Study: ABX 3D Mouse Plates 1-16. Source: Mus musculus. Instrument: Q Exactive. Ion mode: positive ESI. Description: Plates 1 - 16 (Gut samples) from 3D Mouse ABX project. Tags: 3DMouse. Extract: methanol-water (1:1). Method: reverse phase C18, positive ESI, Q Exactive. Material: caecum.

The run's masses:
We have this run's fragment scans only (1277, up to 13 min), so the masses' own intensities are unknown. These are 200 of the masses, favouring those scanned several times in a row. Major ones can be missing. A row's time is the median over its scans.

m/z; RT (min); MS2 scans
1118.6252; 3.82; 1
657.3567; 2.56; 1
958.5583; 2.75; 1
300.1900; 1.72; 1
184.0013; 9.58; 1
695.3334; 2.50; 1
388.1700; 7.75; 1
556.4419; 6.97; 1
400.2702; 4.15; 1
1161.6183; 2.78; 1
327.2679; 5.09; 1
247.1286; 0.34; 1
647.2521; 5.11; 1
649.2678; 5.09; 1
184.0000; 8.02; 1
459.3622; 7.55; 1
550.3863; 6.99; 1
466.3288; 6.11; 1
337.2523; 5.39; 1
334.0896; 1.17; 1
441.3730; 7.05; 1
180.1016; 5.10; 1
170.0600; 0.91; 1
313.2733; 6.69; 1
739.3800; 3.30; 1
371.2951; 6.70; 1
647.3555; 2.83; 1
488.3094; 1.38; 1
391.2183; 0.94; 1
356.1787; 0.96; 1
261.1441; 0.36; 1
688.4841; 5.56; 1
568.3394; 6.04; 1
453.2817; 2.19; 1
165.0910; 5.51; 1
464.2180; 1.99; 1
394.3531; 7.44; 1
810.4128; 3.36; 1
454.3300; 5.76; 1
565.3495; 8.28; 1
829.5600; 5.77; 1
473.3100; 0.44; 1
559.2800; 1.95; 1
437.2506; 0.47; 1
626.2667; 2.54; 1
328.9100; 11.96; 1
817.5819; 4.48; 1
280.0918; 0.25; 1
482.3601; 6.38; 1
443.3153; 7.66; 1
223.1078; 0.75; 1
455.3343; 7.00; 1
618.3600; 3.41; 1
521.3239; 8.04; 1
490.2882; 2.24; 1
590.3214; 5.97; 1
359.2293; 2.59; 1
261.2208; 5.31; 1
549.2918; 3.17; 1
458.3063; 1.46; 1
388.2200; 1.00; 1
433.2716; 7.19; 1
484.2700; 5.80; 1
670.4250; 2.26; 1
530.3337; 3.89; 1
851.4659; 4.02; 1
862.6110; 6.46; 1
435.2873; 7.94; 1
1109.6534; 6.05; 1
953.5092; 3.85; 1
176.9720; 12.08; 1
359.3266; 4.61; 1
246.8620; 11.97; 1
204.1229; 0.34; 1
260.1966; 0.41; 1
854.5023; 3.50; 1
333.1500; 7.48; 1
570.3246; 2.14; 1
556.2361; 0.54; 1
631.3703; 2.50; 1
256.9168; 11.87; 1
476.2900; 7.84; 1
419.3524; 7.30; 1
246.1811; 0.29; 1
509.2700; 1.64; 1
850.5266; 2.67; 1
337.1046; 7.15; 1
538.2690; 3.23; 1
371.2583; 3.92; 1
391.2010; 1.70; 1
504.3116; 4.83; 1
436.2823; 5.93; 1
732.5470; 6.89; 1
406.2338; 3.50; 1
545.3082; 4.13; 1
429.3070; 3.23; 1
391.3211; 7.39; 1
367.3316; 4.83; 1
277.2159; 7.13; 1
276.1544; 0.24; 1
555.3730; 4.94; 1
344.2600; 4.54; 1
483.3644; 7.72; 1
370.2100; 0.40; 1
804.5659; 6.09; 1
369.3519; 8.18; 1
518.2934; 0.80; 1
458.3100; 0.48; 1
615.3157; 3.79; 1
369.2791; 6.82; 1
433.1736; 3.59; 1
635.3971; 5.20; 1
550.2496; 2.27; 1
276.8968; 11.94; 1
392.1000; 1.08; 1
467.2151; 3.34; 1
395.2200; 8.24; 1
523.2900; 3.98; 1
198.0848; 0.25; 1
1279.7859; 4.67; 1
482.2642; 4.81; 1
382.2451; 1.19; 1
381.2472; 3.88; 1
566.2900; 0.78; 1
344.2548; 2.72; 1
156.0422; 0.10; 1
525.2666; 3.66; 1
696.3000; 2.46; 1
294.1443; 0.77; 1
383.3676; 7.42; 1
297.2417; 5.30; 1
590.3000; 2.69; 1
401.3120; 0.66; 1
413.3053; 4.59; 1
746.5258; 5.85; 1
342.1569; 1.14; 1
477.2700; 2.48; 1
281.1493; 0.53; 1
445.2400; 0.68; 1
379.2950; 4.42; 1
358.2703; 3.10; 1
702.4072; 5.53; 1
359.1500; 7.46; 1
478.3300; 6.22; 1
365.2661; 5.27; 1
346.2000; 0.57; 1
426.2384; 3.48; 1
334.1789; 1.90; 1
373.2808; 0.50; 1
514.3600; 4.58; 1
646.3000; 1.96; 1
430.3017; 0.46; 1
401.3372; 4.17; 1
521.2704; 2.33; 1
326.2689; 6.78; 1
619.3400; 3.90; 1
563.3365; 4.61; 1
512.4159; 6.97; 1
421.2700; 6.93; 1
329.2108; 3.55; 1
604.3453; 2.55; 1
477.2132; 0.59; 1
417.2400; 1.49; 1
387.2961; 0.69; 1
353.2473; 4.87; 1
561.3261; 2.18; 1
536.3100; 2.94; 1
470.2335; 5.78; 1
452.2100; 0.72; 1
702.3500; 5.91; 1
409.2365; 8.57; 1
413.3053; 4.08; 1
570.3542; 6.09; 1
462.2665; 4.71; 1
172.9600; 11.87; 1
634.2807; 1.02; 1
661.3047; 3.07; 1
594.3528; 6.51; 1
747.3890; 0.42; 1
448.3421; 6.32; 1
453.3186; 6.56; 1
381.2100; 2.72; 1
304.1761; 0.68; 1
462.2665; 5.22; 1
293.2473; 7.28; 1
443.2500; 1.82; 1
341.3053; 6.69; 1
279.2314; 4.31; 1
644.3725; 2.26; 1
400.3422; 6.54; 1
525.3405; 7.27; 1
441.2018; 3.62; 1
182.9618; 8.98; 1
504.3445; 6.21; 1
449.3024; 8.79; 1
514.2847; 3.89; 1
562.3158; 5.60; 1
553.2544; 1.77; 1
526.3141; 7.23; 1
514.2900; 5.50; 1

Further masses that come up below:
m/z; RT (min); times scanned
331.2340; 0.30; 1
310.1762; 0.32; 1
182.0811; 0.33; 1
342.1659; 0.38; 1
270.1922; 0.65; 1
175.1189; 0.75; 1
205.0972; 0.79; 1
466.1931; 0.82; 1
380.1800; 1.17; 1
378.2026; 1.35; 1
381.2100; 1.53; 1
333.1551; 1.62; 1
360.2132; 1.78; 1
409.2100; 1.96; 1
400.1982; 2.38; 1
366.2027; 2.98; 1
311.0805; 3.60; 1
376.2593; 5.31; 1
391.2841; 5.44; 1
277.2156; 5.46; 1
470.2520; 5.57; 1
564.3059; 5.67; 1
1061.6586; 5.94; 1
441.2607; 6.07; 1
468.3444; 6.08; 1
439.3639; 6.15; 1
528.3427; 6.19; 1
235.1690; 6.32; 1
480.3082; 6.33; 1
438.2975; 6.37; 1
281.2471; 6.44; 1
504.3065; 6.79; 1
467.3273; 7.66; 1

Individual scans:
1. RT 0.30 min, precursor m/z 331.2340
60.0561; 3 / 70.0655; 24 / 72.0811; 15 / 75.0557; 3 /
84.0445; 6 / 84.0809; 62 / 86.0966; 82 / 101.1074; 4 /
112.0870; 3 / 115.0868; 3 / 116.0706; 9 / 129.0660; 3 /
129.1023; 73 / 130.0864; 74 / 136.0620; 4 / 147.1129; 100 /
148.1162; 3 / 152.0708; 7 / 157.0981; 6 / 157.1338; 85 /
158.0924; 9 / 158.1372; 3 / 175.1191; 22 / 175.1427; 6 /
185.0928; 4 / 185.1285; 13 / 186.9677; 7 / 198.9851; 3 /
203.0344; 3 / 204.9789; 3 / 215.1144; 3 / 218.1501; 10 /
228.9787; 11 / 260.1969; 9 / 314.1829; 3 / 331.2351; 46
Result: [M+H]+ of C15H30N4O4; a weak lead is alanylisoleucyllysine, CCC(C)C(NC(=O)C(C)N)C(=O)NC(CCCCN)C(=O)O or something close to it. Likely class: Polypeptides.
Candidates for C15H30N4O4 [M+H]+, with the chance of each: alanylisoleucyllysine, CCC(C)C(NC(=O)C(C)N)C(=O)NC(CCCCN)C(=O)O: 8%; alanylleucyllysine, CC(C)CC(NC(=O)C(C)N)C(=O)NC(CCCCN)C(=O)O: 6%; other: 86%

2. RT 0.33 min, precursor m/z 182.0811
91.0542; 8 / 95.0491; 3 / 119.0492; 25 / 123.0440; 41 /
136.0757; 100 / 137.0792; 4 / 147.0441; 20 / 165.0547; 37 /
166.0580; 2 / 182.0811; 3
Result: Assigned ions: 165.0547 C9H9O3+, 147.0441 C9H7O2+, 136.0757 C8H10NO+, 123.0440 C7H7O2+, 119.0492 C8H7O+, 91.0542 C7H7+. C9H11NO3, seen as [M+H]+. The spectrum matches Tyrosine, C(c1ccc(O)cc1)C(N)C(=O)O (MSI level 2).

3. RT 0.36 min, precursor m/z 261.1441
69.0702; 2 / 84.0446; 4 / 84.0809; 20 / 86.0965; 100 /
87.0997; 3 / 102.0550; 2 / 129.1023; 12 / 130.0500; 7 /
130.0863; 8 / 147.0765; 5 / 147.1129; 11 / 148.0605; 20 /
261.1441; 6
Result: Fragment formulas: 148.0605 C5H10NO4+, 147.1129 C6H15N2O2+, 86.0965 C5H12N+, 84.0809 C5H10N+. Putatively Leu-Glu (C11H20N2O5, [M+H]+): CC(C)CC(N)C(=O)NC(CCC(=O)O)C(=O)O No standard was run, so an isomer is possible.

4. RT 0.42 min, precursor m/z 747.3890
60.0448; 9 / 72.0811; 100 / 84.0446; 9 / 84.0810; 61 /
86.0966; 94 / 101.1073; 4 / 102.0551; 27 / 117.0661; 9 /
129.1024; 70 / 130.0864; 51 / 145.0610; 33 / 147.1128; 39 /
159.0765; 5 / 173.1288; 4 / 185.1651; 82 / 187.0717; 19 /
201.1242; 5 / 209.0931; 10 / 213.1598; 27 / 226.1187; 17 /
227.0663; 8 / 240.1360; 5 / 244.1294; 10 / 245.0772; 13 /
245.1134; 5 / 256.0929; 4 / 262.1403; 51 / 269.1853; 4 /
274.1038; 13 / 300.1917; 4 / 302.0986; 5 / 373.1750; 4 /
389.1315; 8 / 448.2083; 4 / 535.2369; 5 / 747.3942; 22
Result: [M+H]+ of C31H54N8O13; a weak lead is CC(C)CC(NC(=O)C(N)C(C)C)C(=O)NC(CO)C(=O)NCC(=O)NC(CCC(=O)O)C(=O)NC(CC(=O)O)C(=O)NC(CCCCN)C(=O)O or something close to it.
Candidates for C31H54N8O13 [M+H]+, with the chance of each: CC(C)CC(NC(=O)C(N)C(C)C)C(=O)NC(CO)C(=O)NCC(=O)NC(CCC(=O)O)C(=O)NC(CC(=O)O)C(=O)NC(CCCCN)C(=O)O: 33%; other: 67%

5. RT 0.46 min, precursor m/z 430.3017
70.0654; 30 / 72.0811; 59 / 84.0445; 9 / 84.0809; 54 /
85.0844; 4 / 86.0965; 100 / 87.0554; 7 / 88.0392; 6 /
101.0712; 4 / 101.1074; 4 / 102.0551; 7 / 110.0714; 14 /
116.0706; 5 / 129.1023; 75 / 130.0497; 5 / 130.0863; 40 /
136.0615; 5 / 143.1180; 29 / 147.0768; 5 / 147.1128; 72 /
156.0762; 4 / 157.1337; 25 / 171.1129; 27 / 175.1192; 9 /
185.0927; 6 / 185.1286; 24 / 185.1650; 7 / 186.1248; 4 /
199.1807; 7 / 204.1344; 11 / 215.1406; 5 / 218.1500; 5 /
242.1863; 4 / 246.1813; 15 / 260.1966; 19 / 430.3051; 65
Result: Peaks explained: 147.1128 C6H15N2O2+, 130.0863 C6H12NO2+, 86.0965 C5H12N+, 84.0809 C5H10N+, 72.0811 C4H10N+, 70.0654 C4H8N+. [M+H]+ of C20H39N5O5; a weak lead is CCC(C)C(N)C(=O)NC(C(=O)NC(C)C(=O)NC(CCCCN)C(=O)O)C(C)C or something close to it. Likely class: Polypeptides.

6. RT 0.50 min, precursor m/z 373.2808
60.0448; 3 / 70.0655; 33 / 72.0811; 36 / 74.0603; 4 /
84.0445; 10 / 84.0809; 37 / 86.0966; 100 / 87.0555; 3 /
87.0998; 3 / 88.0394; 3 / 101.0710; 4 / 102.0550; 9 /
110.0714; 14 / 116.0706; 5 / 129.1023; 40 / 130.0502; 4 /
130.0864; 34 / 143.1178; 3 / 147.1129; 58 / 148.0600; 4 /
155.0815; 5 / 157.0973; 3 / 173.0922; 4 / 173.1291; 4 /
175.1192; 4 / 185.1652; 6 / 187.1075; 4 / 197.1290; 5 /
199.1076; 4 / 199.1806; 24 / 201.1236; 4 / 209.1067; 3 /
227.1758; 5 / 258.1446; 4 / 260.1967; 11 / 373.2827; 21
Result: Level 3: C18H36N4O4 | [M+H]+ | isoleucylisoleucyllysine or isomer | CCC(C)C(N)C(=O)NC(C(=O)NC(CCCCN)C(=O)O)C(C)CC. Compound class: Organic Polymers > Polypeptides.

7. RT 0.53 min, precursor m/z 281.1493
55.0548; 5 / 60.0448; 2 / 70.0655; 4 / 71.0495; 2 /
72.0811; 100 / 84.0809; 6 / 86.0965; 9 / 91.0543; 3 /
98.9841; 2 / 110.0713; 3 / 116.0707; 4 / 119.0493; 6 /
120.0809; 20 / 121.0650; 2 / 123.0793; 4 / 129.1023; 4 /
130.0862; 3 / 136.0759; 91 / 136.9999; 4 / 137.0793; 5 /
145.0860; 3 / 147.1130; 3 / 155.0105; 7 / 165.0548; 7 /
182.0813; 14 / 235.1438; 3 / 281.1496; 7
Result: Diagnostic: 136.0759 tyrosine immonium, 72.0811 valine immonium. [M+H]+ of C14H20N2O4. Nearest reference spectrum Val-Tyr, CC(C)C(N)C(=O)NC(Cc1ccc(O)cc1)C(=O)O; the fit is partial, so an isomer is as likely. Could also be Tyrosyl-Valine (CC(C)C(NC(=O)C(N)Cc1ccc(O)cc1)C(=O)O). (Organic acids and derivatives > Carboxylic acids and derivatives)

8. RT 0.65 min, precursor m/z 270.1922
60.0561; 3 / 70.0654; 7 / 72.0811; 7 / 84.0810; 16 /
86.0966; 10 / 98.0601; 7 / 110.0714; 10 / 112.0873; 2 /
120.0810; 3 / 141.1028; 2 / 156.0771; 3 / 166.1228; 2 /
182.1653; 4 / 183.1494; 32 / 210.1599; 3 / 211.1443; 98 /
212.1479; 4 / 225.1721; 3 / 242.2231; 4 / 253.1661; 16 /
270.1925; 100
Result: Precursor loses NH3 to 253.1661. [M+H]+ of C12H23N5O2; a weak lead is cyclo(L-Leu-Arg), CC(C)CC1NC(=O)C(CCCNC(=N)N)NC1=O or something close to it. Likely class: Carboxylic acids and derivatives.
Candidates for C12H23N5O2 [M+H]+, with the chance of each: cyclo(L-Leu-Arg), CC(C)CC1NC(=O)C(CCCNC(=N)N)NC1=O: 44%; CCC(C)C1NC(=O)C(CCCNC(=N)N)NC1=O (in silico): 7%; other: 49%

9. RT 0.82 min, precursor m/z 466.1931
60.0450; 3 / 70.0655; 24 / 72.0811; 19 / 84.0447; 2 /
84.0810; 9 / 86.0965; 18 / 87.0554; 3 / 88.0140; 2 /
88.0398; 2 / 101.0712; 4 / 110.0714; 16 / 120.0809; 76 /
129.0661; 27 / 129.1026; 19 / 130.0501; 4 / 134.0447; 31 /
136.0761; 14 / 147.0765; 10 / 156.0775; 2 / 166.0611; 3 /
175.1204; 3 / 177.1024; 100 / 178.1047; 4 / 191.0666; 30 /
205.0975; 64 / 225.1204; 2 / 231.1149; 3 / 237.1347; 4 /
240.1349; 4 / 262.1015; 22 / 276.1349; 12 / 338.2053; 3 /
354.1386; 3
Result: [M+H]+ of C20H27N5O8; a weak lead is CC(NC(=O)C(Cc1ccccc1)NC(=O)CN)C(=O)NCC(=O)NC(CC(=O)O)C(=O)O or something close to it. Likely class: Polypeptides. A better scan would help confirm this.

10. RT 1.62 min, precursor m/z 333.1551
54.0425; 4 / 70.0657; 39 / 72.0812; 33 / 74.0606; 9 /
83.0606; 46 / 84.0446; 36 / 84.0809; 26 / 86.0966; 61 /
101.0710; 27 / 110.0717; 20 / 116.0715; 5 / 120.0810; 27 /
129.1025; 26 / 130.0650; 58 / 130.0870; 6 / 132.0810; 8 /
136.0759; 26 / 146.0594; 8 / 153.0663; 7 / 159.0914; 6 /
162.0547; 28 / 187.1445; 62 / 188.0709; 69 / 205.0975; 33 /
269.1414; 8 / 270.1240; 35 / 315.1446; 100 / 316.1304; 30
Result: Precursor loses H2O to 315.1446. [M+H]+ of C16H20N4O4; a weak lead is Glutaminyl-tryptophan, NC(=O)CCC(N)C(=O)NC(Cc1c[nH]c2ccccc12)C(=O)O or something close to it. Likely class: Carboxylic acids and derivatives.

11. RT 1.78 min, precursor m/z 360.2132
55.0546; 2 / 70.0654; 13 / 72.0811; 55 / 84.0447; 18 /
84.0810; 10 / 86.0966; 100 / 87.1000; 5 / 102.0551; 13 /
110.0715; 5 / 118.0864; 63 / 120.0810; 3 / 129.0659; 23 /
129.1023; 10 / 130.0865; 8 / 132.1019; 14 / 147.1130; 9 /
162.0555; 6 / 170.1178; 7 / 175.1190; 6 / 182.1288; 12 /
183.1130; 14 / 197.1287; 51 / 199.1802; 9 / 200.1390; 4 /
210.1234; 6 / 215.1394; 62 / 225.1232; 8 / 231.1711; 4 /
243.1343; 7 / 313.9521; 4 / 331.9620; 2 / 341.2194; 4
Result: [M+H]+ of C16H29N3O6; a weak lead is Glu-Ile-Val, CCC(C)C(NC(=O)C(N)CCC(=O)O)C(=O)NC(C(=O)O)C(C)C or something close to it. Likely class: Polypeptides.
Candidates for C16H29N3O6 [M+H]+, with the chance of each: Glu-Ile-Val, CCC(C)C(NC(=O)C(N)CCC(=O)O)C(=O)NC(C(=O)O)C(C)C: 34%; Glu-Leu-Val, CC(C)CC(NC(=O)C(N)CCC(=O)O)C(=O)NC(C(=O)O)C(C)C: 9%; other: 57%

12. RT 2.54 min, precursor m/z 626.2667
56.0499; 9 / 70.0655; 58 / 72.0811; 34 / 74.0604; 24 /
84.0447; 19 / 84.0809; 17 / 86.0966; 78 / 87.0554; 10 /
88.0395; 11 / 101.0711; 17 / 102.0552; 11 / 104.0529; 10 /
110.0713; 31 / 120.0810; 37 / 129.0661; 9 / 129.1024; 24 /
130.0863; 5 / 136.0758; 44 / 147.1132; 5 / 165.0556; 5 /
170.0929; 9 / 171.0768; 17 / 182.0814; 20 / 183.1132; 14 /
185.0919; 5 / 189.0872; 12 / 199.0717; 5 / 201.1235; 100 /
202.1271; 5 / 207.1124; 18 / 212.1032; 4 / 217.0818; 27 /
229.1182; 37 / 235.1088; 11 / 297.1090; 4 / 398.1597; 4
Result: [M+H]+ of C27H39N5O12; a weak lead is CC(C)CC(NC(=O)C(N)CC(=O)O)C(=O)NC(C(=O)NC(CC(=O)O)C(=O)NC(Cc1ccc(O)cc1)C(=O)O)C(C)O or something close to it. Likely class: Polypeptides.

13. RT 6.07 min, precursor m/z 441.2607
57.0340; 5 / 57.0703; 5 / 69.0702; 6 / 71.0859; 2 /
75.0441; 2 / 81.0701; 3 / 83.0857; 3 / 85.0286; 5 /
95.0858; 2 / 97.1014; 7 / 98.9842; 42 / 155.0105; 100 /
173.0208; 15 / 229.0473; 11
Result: A weak lead: LPG O-14:1, C20H41O8P, [M+H]+.

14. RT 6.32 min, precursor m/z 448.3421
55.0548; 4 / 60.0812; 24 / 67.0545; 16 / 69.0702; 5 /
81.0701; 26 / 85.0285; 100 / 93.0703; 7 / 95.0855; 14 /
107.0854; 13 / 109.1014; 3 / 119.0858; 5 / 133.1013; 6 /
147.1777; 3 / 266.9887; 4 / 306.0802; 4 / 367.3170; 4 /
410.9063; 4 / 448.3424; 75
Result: C27H45NO4, seen as [M+H]+: CAR 20:4. The chain is known only by its carbons and double bonds.

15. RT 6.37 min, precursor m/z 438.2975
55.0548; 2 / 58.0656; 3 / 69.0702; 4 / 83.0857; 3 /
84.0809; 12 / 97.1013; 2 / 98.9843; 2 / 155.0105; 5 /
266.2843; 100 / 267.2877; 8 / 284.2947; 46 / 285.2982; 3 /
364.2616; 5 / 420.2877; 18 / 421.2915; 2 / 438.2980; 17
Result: Losses: H2O (water) to 420.2877. Lipid LPE O-16:1 (C21H44NO6P, [M+H]+), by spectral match. Belongs to ether lysophosphatidylethanolamine.

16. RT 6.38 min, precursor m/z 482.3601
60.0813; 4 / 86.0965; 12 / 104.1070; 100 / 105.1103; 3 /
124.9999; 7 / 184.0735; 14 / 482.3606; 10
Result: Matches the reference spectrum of LPC O-16:0: C24H52NO6P, ion [M+H]+.

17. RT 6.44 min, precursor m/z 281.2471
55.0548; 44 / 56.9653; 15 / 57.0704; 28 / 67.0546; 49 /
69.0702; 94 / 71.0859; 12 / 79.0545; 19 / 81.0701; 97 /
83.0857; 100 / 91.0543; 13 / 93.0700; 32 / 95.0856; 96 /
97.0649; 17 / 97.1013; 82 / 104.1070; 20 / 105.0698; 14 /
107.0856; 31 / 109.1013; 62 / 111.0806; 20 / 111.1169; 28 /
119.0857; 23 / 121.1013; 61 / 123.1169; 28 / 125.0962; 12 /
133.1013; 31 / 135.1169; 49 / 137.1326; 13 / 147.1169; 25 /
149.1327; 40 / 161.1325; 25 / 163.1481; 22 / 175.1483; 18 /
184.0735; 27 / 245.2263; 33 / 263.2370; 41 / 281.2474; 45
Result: Fragments: 95.0856 C7H11+, 83.0857 C6H11+, 81.0701 C6H9+. C18H32O2, seen as [M+H]+: FA 18:2. (fatty acid)

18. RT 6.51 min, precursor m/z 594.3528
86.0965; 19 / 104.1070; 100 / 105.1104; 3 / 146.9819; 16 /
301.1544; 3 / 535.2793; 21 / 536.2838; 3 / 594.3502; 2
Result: Precursor loses C3H9N to 535.2793. Assigned ions: 535.2793 C27H45NaO7P+, 146.9819 C2H5NaO4P+, 104.1070 C5H14NO+, 86.0965 C5H12N+. A weak lead: LPC 22:4, C30H54NO7P, [M+Na]+.

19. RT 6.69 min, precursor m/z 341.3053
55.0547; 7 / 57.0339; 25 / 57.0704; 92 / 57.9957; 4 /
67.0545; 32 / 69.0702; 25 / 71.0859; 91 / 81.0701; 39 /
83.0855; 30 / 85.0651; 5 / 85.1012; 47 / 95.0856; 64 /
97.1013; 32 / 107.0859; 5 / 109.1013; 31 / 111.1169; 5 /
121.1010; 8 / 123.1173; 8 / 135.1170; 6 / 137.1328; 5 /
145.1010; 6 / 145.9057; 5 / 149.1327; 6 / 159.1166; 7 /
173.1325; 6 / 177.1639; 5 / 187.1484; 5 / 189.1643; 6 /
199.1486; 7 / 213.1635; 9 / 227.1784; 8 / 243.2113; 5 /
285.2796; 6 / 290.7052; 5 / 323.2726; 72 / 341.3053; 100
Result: Probably MG 18:0, C21H42O4, as [M+H-H2O]+.

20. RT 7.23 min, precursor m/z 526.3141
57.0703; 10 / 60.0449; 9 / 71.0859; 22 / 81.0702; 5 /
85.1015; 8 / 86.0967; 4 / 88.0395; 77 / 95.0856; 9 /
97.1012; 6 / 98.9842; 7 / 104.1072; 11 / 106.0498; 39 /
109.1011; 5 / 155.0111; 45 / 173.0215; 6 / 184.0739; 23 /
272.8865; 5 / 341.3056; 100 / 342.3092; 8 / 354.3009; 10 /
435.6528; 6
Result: Fragment formulas: 341.3056 C21H41O3+, 155.0111 C3H8O5P+, 106.0498 C3H8NO3+, 88.0395 C3H6NO2+. A weak lead: LPS 18:0, C24H48NO9P, [M+H]+.

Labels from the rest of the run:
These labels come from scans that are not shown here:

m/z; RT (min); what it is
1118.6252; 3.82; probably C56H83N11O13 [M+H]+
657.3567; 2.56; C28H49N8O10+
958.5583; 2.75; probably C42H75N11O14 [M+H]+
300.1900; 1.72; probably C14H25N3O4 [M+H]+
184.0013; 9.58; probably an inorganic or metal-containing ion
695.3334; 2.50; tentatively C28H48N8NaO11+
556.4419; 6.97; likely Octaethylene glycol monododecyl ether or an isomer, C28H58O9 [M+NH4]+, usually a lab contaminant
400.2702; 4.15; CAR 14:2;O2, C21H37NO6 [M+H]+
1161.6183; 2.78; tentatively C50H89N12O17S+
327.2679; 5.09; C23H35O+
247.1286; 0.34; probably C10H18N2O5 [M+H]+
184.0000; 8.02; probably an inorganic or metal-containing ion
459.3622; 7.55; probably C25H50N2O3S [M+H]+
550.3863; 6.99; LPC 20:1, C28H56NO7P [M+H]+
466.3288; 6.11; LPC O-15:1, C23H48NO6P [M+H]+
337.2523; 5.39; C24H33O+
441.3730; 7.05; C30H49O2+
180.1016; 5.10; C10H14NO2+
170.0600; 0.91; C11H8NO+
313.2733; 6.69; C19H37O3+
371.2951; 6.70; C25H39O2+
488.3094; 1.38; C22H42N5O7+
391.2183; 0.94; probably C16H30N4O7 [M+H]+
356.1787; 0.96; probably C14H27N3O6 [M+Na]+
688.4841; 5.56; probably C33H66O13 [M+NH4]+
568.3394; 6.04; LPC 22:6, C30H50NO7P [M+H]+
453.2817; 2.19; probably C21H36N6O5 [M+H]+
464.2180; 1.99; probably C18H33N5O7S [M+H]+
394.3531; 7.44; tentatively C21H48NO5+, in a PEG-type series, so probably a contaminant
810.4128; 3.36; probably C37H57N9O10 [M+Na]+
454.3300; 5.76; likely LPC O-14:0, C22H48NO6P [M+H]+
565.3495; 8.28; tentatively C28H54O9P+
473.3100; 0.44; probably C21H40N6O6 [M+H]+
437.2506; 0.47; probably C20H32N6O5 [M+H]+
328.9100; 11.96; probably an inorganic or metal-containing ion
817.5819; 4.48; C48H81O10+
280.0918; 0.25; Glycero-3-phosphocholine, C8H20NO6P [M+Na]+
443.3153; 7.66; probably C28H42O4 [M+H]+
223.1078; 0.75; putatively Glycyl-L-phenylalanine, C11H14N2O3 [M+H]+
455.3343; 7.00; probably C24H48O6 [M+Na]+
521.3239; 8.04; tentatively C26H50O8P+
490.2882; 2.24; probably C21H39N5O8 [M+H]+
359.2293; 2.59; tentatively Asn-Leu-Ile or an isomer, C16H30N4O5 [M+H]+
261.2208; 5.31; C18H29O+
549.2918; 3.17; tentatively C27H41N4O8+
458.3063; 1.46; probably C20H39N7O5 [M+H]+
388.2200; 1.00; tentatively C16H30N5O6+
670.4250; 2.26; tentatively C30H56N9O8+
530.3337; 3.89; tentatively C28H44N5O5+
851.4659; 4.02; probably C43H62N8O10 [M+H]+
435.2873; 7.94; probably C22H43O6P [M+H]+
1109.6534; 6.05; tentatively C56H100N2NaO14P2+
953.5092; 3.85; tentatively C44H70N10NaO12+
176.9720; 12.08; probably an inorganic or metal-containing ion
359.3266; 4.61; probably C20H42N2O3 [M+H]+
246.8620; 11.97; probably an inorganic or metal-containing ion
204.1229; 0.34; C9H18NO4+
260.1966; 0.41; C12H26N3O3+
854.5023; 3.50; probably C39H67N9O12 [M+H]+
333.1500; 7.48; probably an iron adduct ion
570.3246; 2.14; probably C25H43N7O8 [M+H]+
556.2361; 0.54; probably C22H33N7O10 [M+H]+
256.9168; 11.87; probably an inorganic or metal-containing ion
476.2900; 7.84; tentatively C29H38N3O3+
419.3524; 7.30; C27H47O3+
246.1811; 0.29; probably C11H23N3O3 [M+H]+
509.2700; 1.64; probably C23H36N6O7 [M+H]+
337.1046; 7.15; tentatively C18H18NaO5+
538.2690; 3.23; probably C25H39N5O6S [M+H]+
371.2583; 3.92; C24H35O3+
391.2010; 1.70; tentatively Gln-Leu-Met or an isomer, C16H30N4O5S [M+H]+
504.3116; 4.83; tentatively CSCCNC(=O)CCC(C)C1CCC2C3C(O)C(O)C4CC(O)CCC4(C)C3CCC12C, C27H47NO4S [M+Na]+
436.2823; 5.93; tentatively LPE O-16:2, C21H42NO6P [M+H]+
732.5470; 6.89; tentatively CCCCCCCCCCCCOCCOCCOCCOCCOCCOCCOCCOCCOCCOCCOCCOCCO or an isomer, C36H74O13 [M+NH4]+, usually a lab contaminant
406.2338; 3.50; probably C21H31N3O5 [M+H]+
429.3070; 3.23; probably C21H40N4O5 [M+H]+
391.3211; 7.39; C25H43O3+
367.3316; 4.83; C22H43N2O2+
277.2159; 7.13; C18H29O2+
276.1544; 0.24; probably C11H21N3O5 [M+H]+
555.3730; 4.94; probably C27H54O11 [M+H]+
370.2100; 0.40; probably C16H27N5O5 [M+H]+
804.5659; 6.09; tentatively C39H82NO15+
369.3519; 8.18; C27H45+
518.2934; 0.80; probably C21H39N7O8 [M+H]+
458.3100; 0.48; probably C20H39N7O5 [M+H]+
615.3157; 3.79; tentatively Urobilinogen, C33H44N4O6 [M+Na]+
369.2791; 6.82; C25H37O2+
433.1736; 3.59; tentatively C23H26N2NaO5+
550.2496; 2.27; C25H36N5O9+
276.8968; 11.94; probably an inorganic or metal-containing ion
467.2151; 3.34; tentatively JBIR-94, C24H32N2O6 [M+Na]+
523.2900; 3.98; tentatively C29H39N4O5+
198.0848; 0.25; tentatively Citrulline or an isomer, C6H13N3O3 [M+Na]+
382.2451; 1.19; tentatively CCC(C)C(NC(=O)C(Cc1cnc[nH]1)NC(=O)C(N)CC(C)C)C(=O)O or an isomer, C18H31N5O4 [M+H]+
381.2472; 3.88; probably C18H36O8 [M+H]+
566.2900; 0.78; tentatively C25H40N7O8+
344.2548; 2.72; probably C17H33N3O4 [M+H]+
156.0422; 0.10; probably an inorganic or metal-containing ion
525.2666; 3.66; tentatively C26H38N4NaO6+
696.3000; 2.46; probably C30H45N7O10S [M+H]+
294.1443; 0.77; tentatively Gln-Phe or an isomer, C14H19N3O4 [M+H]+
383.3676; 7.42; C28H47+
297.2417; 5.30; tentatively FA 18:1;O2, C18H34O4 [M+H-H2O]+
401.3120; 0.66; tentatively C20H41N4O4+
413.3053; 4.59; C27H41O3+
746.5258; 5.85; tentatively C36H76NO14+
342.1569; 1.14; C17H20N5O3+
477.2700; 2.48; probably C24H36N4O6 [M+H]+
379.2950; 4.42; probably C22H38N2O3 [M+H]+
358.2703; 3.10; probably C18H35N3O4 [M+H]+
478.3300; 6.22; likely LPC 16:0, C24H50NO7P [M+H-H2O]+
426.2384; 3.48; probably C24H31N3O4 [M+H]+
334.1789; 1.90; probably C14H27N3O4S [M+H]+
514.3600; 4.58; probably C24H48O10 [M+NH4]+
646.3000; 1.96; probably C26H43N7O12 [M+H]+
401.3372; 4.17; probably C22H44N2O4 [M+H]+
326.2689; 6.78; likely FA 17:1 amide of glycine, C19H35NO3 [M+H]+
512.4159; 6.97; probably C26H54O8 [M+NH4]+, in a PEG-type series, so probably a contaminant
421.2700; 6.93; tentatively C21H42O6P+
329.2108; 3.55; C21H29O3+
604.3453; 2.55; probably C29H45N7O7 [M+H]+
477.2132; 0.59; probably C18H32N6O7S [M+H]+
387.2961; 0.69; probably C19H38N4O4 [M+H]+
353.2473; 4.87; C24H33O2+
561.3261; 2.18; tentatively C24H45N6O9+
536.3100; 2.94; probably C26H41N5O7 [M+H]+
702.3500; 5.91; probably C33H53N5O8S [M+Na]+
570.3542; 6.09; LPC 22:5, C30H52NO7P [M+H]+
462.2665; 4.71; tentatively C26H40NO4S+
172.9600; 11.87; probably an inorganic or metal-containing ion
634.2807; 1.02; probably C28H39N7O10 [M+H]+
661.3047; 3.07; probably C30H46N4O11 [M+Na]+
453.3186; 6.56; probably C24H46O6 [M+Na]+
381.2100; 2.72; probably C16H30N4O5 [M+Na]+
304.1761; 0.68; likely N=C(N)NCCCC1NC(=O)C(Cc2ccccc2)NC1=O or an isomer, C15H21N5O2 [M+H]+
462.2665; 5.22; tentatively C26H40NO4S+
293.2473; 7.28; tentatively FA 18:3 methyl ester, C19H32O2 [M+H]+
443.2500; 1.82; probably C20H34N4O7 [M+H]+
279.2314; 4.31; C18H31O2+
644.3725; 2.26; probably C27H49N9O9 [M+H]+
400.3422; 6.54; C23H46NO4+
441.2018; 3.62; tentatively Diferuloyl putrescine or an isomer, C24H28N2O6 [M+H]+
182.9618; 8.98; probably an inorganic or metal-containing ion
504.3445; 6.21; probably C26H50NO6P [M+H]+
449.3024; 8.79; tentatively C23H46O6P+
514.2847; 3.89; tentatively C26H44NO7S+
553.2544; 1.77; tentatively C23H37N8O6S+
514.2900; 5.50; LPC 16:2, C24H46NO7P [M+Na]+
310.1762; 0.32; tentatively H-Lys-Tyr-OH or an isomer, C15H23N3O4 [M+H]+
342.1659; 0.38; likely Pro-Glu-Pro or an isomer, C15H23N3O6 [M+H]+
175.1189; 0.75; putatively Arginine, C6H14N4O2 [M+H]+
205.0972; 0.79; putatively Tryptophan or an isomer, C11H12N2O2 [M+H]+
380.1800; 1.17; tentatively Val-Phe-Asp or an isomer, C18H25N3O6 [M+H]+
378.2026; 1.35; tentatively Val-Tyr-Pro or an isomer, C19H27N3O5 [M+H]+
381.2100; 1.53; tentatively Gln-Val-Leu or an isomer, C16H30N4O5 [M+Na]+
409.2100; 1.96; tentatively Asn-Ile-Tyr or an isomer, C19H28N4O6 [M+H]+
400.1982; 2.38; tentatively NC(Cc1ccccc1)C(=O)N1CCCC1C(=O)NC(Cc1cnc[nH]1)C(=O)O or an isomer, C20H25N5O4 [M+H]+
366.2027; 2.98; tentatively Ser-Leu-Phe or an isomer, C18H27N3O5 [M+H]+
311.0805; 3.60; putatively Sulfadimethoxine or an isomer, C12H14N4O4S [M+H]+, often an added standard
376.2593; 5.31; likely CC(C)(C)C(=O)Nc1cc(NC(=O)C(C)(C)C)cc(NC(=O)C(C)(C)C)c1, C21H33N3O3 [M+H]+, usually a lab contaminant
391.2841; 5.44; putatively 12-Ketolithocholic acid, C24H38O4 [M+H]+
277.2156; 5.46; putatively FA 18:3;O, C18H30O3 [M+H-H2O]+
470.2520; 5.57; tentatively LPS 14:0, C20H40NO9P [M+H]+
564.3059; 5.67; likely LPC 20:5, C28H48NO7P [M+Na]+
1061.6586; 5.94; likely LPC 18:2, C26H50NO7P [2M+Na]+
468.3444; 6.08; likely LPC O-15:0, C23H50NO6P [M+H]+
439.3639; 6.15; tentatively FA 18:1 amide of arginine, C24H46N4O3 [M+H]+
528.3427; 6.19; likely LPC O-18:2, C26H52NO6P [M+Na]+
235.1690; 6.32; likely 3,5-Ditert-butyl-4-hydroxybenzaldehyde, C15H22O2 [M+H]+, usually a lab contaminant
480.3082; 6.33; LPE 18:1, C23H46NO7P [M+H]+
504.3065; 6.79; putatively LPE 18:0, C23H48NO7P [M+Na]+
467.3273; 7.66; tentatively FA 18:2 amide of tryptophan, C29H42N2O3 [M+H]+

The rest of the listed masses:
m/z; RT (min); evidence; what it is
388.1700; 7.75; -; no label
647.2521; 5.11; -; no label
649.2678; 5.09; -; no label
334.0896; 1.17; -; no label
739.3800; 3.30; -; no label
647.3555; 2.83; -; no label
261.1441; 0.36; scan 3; putatively Leu-Glu or an isomer, C11H20N2O5 [M+H]+
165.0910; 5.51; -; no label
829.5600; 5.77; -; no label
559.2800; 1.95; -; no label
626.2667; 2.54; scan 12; tentatively CC(C)CC(NC(=O)C(N)CC(=O)O)C(=O)NC(C(=O)NC(CC(=O)O)C(=O)NC(Cc1ccc(O)cc1)C(=O)O)C(C)O or an isomer, C27H39N5O12 [M+H]+
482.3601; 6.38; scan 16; putatively LPC O-16:0, C24H52NO6P [M+H]+
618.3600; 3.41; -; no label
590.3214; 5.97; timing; probably [M+Na]+ of the molecule that gives 568.3394 (LPC 22:6)
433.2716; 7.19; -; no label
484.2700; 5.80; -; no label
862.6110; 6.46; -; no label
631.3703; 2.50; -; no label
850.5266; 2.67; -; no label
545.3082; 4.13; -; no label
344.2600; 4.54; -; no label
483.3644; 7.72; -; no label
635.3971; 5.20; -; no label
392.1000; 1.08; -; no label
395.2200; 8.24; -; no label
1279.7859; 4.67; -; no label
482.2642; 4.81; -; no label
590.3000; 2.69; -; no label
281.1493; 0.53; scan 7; tentatively Val-Tyr or an isomer, C14H20N2O4 [M+H]+
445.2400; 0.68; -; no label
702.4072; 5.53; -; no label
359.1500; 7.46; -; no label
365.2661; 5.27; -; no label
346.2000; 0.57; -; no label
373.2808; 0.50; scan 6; tentatively isoleucylisoleucyllysine or an isomer, C18H36N4O4 [M+H]+
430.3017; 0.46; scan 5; tentatively CCC(C)C(N)C(=O)NC(C(=O)NC(C)C(=O)NC(CCCCN)C(=O)O)C(C)C or an isomer, C20H39N5O5 [M+H]+
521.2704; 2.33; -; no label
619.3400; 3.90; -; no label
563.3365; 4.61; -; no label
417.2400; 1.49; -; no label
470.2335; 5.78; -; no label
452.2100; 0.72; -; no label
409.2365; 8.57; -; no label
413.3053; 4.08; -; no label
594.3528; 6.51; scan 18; tentatively LPC 22:4, C30H54NO7P [M+Na]+
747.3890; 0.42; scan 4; tentatively CC(C)CC(NC(=O)C(N)C(C)C)C(=O)NC(CO)C(=O)NCC(=O)NC(CCC(=O)O)C(=O)NC(CC(=O)O)C(=O)NC(CCCCN)C(=O)O or an isomer, C31H54N8O13 [M+H]+
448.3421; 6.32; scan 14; putatively CAR 20:4, C27H45NO4 [M+H]+
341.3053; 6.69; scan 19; likely MG 18:0, C21H42O4 [M+H-H2O]+
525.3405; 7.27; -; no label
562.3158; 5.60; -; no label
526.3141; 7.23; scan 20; tentatively LPS 18:0, C24H48NO9P [M+H]+
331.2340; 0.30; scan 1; tentatively alanylisoleucyllysine or an isomer, C15H30N4O4 [M+H]+
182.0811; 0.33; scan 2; putatively Tyrosine, C9H11NO3 [M+H]+
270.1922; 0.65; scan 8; tentatively cyclo(L-Leu-Arg) or an isomer, C12H23N5O2 [M+H]+
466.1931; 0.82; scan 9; tentatively CC(NC(=O)C(Cc1ccccc1)NC(=O)CN)C(=O)NCC(=O)NC(CC(=O)O)C(=O)O or an isomer, C20H27N5O8 [M+H]+
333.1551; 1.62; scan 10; tentatively Glutaminyl-tryptophan or an isomer, C16H20N4O4 [M+H]+
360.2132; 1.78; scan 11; tentatively Glu-Ile-Val or an isomer, C16H29N3O6 [M+H]+
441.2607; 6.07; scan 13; tentatively LPG O-14:1, C20H41O8P [M+H]+
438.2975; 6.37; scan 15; putatively LPE O-16:1, C21H44NO6P [M+H]+
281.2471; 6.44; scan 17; putatively FA 18:2, C18H32O2 [M+H]+

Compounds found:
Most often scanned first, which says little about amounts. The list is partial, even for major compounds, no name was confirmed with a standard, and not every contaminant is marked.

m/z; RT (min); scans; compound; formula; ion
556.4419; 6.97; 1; likely Octaethylene glycol monododecyl ether or an isomer, usually a lab contaminant; C28H58O9; [M+NH4]+
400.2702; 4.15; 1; CAR 14:2;O2; C21H37NO6; [M+H]+
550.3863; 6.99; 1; LPC 20:1; C28H56NO7P; [M+H]+
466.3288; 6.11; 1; LPC O-15:1; C23H48NO6P; [M+H]+
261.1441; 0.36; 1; putatively Leu-Glu or an isomer; C11H20N2O5; [M+H]+
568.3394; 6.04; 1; LPC 22:6; C30H50NO7P; [M+H]+
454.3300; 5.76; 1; likely LPC O-14:0; C22H48NO6P; [M+H]+
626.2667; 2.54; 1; tentatively CC(C)CC(NC(=O)C(N)CC(=O)O)C(=O)NC(C(=O)NC(CC(=O)O)C(=O)NC(Cc1ccc(O)cc1)C(=O)O)C(C)O or an isomer; C27H39N5O12; [M+H]+
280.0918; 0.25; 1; Glycero-3-phosphocholine; C8H20NO6P; [M+Na]+
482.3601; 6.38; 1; putatively LPC O-16:0; C24H52NO6P; [M+H]+
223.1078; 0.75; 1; putatively Glycyl-L-phenylalanine; C11H14N2O3; [M+H]+
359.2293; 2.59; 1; tentatively Asn-Leu-Ile or an isomer; C16H30N4O5; [M+H]+
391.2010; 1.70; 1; tentatively Gln-Leu-Met or an isomer; C16H30N4O5S; [M+H]+
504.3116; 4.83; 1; tentatively CSCCNC(=O)CCC(C)C1CCC2C3C(O)C(O)C4CC(O)CCC4(C)C3CCC12C; C27H47NO4S; [M+Na]+
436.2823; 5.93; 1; tentatively LPE O-16:2; C21H42NO6P; [M+H]+
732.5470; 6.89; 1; tentatively CCCCCCCCCCCCOCCOCCOCCOCCOCCOCCOCCOCCOCCOCCOCCOCCO or an isomer, usually a lab contaminant; C36H74O13; [M+NH4]+
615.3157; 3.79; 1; tentatively Urobilinogen; C33H44N4O6; [M+Na]+
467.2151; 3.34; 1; tentatively JBIR-94; C24H32N2O6; [M+Na]+
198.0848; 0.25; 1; tentatively Citrulline or an isomer; C6H13N3O3; [M+Na]+
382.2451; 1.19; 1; tentatively CCC(C)C(NC(=O)C(Cc1cnc[nH]1)NC(=O)C(N)CC(C)C)C(=O)O or an isomer; C18H31N5O4; [M+H]+
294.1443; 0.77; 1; tentatively Gln-Phe or an isomer; C14H19N3O4; [M+H]+
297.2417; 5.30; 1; tentatively FA 18:1;O2; C18H34O4; [M+H-H2O]+
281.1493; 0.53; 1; tentatively Val-Tyr or an isomer; C14H20N2O4; [M+H]+
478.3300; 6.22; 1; likely LPC 16:0; C24H50NO7P; [M+H-H2O]+
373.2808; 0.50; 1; tentatively isoleucylisoleucyllysine or an isomer; C18H36N4O4; [M+H]+
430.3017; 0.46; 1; tentatively CCC(C)C(N)C(=O)NC(C(=O)NC(C)C(=O)NC(CCCCN)C(=O)O)C(C)C or an isomer; C20H39N5O5; [M+H]+
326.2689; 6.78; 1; likely FA 17:1 amide of glycine; C19H35NO3; [M+H]+
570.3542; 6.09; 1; LPC 22:5; C30H52NO7P; [M+H]+
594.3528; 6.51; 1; tentatively LPC 22:4; C30H54NO7P; [M+Na]+
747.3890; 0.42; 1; tentatively CC(C)CC(NC(=O)C(N)C(C)C)C(=O)NC(CO)C(=O)NCC(=O)NC(CCC(=O)O)C(=O)NC(CC(=O)O)C(=O)NC(CCCCN)C(=O)O or an isomer; C31H54N8O13; [M+H]+
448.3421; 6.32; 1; putatively CAR 20:4; C27H45NO4; [M+H]+
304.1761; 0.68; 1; likely N=C(N)NCCCC1NC(=O)C(Cc2ccccc2)NC1=O or an isomer; C15H21N5O2; [M+H]+
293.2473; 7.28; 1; tentatively FA 18:3 methyl ester; C19H32O2; [M+H]+
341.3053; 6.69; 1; likely MG 18:0; C21H42O4; [M+H-H2O]+
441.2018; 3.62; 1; tentatively Diferuloyl putrescine or an isomer; C24H28N2O6; [M+H]+
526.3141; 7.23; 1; tentatively LPS 18:0; C24H48NO9P; [M+H]+
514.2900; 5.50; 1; LPC 16:2; C24H46NO7P; [M+Na]+
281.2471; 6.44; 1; putatively FA 18:2; C18H32O2; [M+H]+
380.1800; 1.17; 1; tentatively Val-Phe-Asp or an isomer; C18H25N3O6; [M+H]+
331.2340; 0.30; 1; tentatively alanylisoleucyllysine or an isomer; C15H30N4O4; [M+H]+
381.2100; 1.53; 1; tentatively Gln-Val-Leu or an isomer; C16H30N4O5; [M+Na]+
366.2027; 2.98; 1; tentatively Ser-Leu-Phe or an isomer; C18H27N3O5; [M+H]+
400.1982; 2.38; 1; tentatively NC(Cc1ccccc1)C(=O)N1CCCC1C(=O)NC(Cc1cnc[nH]1)C(=O)O or an isomer; C20H25N5O4; [M+H]+
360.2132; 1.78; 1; tentatively Glu-Ile-Val or an isomer; C16H29N3O6; [M+H]+
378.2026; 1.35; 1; tentatively Val-Tyr-Pro or an isomer; C19H27N3O5; [M+H]+
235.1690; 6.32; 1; likely 3,5-Ditert-butyl-4-hydroxybenzaldehyde, usually a lab contaminant; C15H22O2; [M+H]+
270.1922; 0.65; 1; tentatively cyclo(L-Leu-Arg) or an isomer; C12H23N5O2; [M+H]+
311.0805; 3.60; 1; putatively Sulfadimethoxine or an isomer, often an added standard; C12H14N4O4S; [M+H]+
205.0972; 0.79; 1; putatively Tryptophan or an isomer; C11H12N2O2; [M+H]+
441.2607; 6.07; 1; tentatively LPG O-14:1; C20H41O8P; [M+H]+
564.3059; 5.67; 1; likely LPC 20:5; C28H48NO7P; [M+Na]+
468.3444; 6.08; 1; likely LPC O-15:0; C23H50NO6P; [M+H]+
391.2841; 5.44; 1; putatively 12-Ketolithocholic acid; C24H38O4; [M+H]+
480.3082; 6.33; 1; LPE 18:1; C23H46NO7P; [M+H]+
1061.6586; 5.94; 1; likely LPC 18:2; C26H50NO7P; [2M+Na]+
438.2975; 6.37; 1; putatively LPE O-16:1; C21H44NO6P; [M+H]+
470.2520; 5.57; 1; tentatively LPS 14:0; C20H40NO9P; [M+H]+
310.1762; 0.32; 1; tentatively H-Lys-Tyr-OH or an isomer; C15H23N3O4; [M+H]+
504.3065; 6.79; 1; putatively LPE 18:0; C23H48NO7P; [M+Na]+
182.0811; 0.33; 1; putatively Tyrosine; C9H11NO3; [M+H]+
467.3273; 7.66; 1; tentatively FA 18:2 amide of tryptophan; C29H42N2O3; [M+H]+
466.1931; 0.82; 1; tentatively CC(NC(=O)C(Cc1ccccc1)NC(=O)CN)C(=O)NCC(=O)NC(CC(=O)O)C(=O)O or an isomer; C20H27N5O8; [M+H]+
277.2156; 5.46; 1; putatively FA 18:3;O; C18H30O3; [M+H-H2O]+
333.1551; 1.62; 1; tentatively Glutaminyl-tryptophan or an isomer; C16H20N4O4; [M+H]+
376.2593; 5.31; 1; likely CC(C)(C)C(=O)Nc1cc(NC(=O)C(C)(C)C)cc(NC(=O)C(C)(C)C)c1, usually a lab contaminant; C21H33N3O3; [M+H]+
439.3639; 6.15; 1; tentatively FA 18:1 amide of arginine; C24H46N4O3; [M+H]+
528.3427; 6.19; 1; likely LPC O-18:2; C26H52NO6P; [M+Na]+
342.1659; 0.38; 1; likely Pro-Glu-Pro or an isomer; C15H23N3O6; [M+H]+
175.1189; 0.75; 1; putatively Arginine; C6H14N4O2; [M+H]+
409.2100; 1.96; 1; tentatively Asn-Ile-Tyr or an isomer; C19H28N4O6; [M+H]+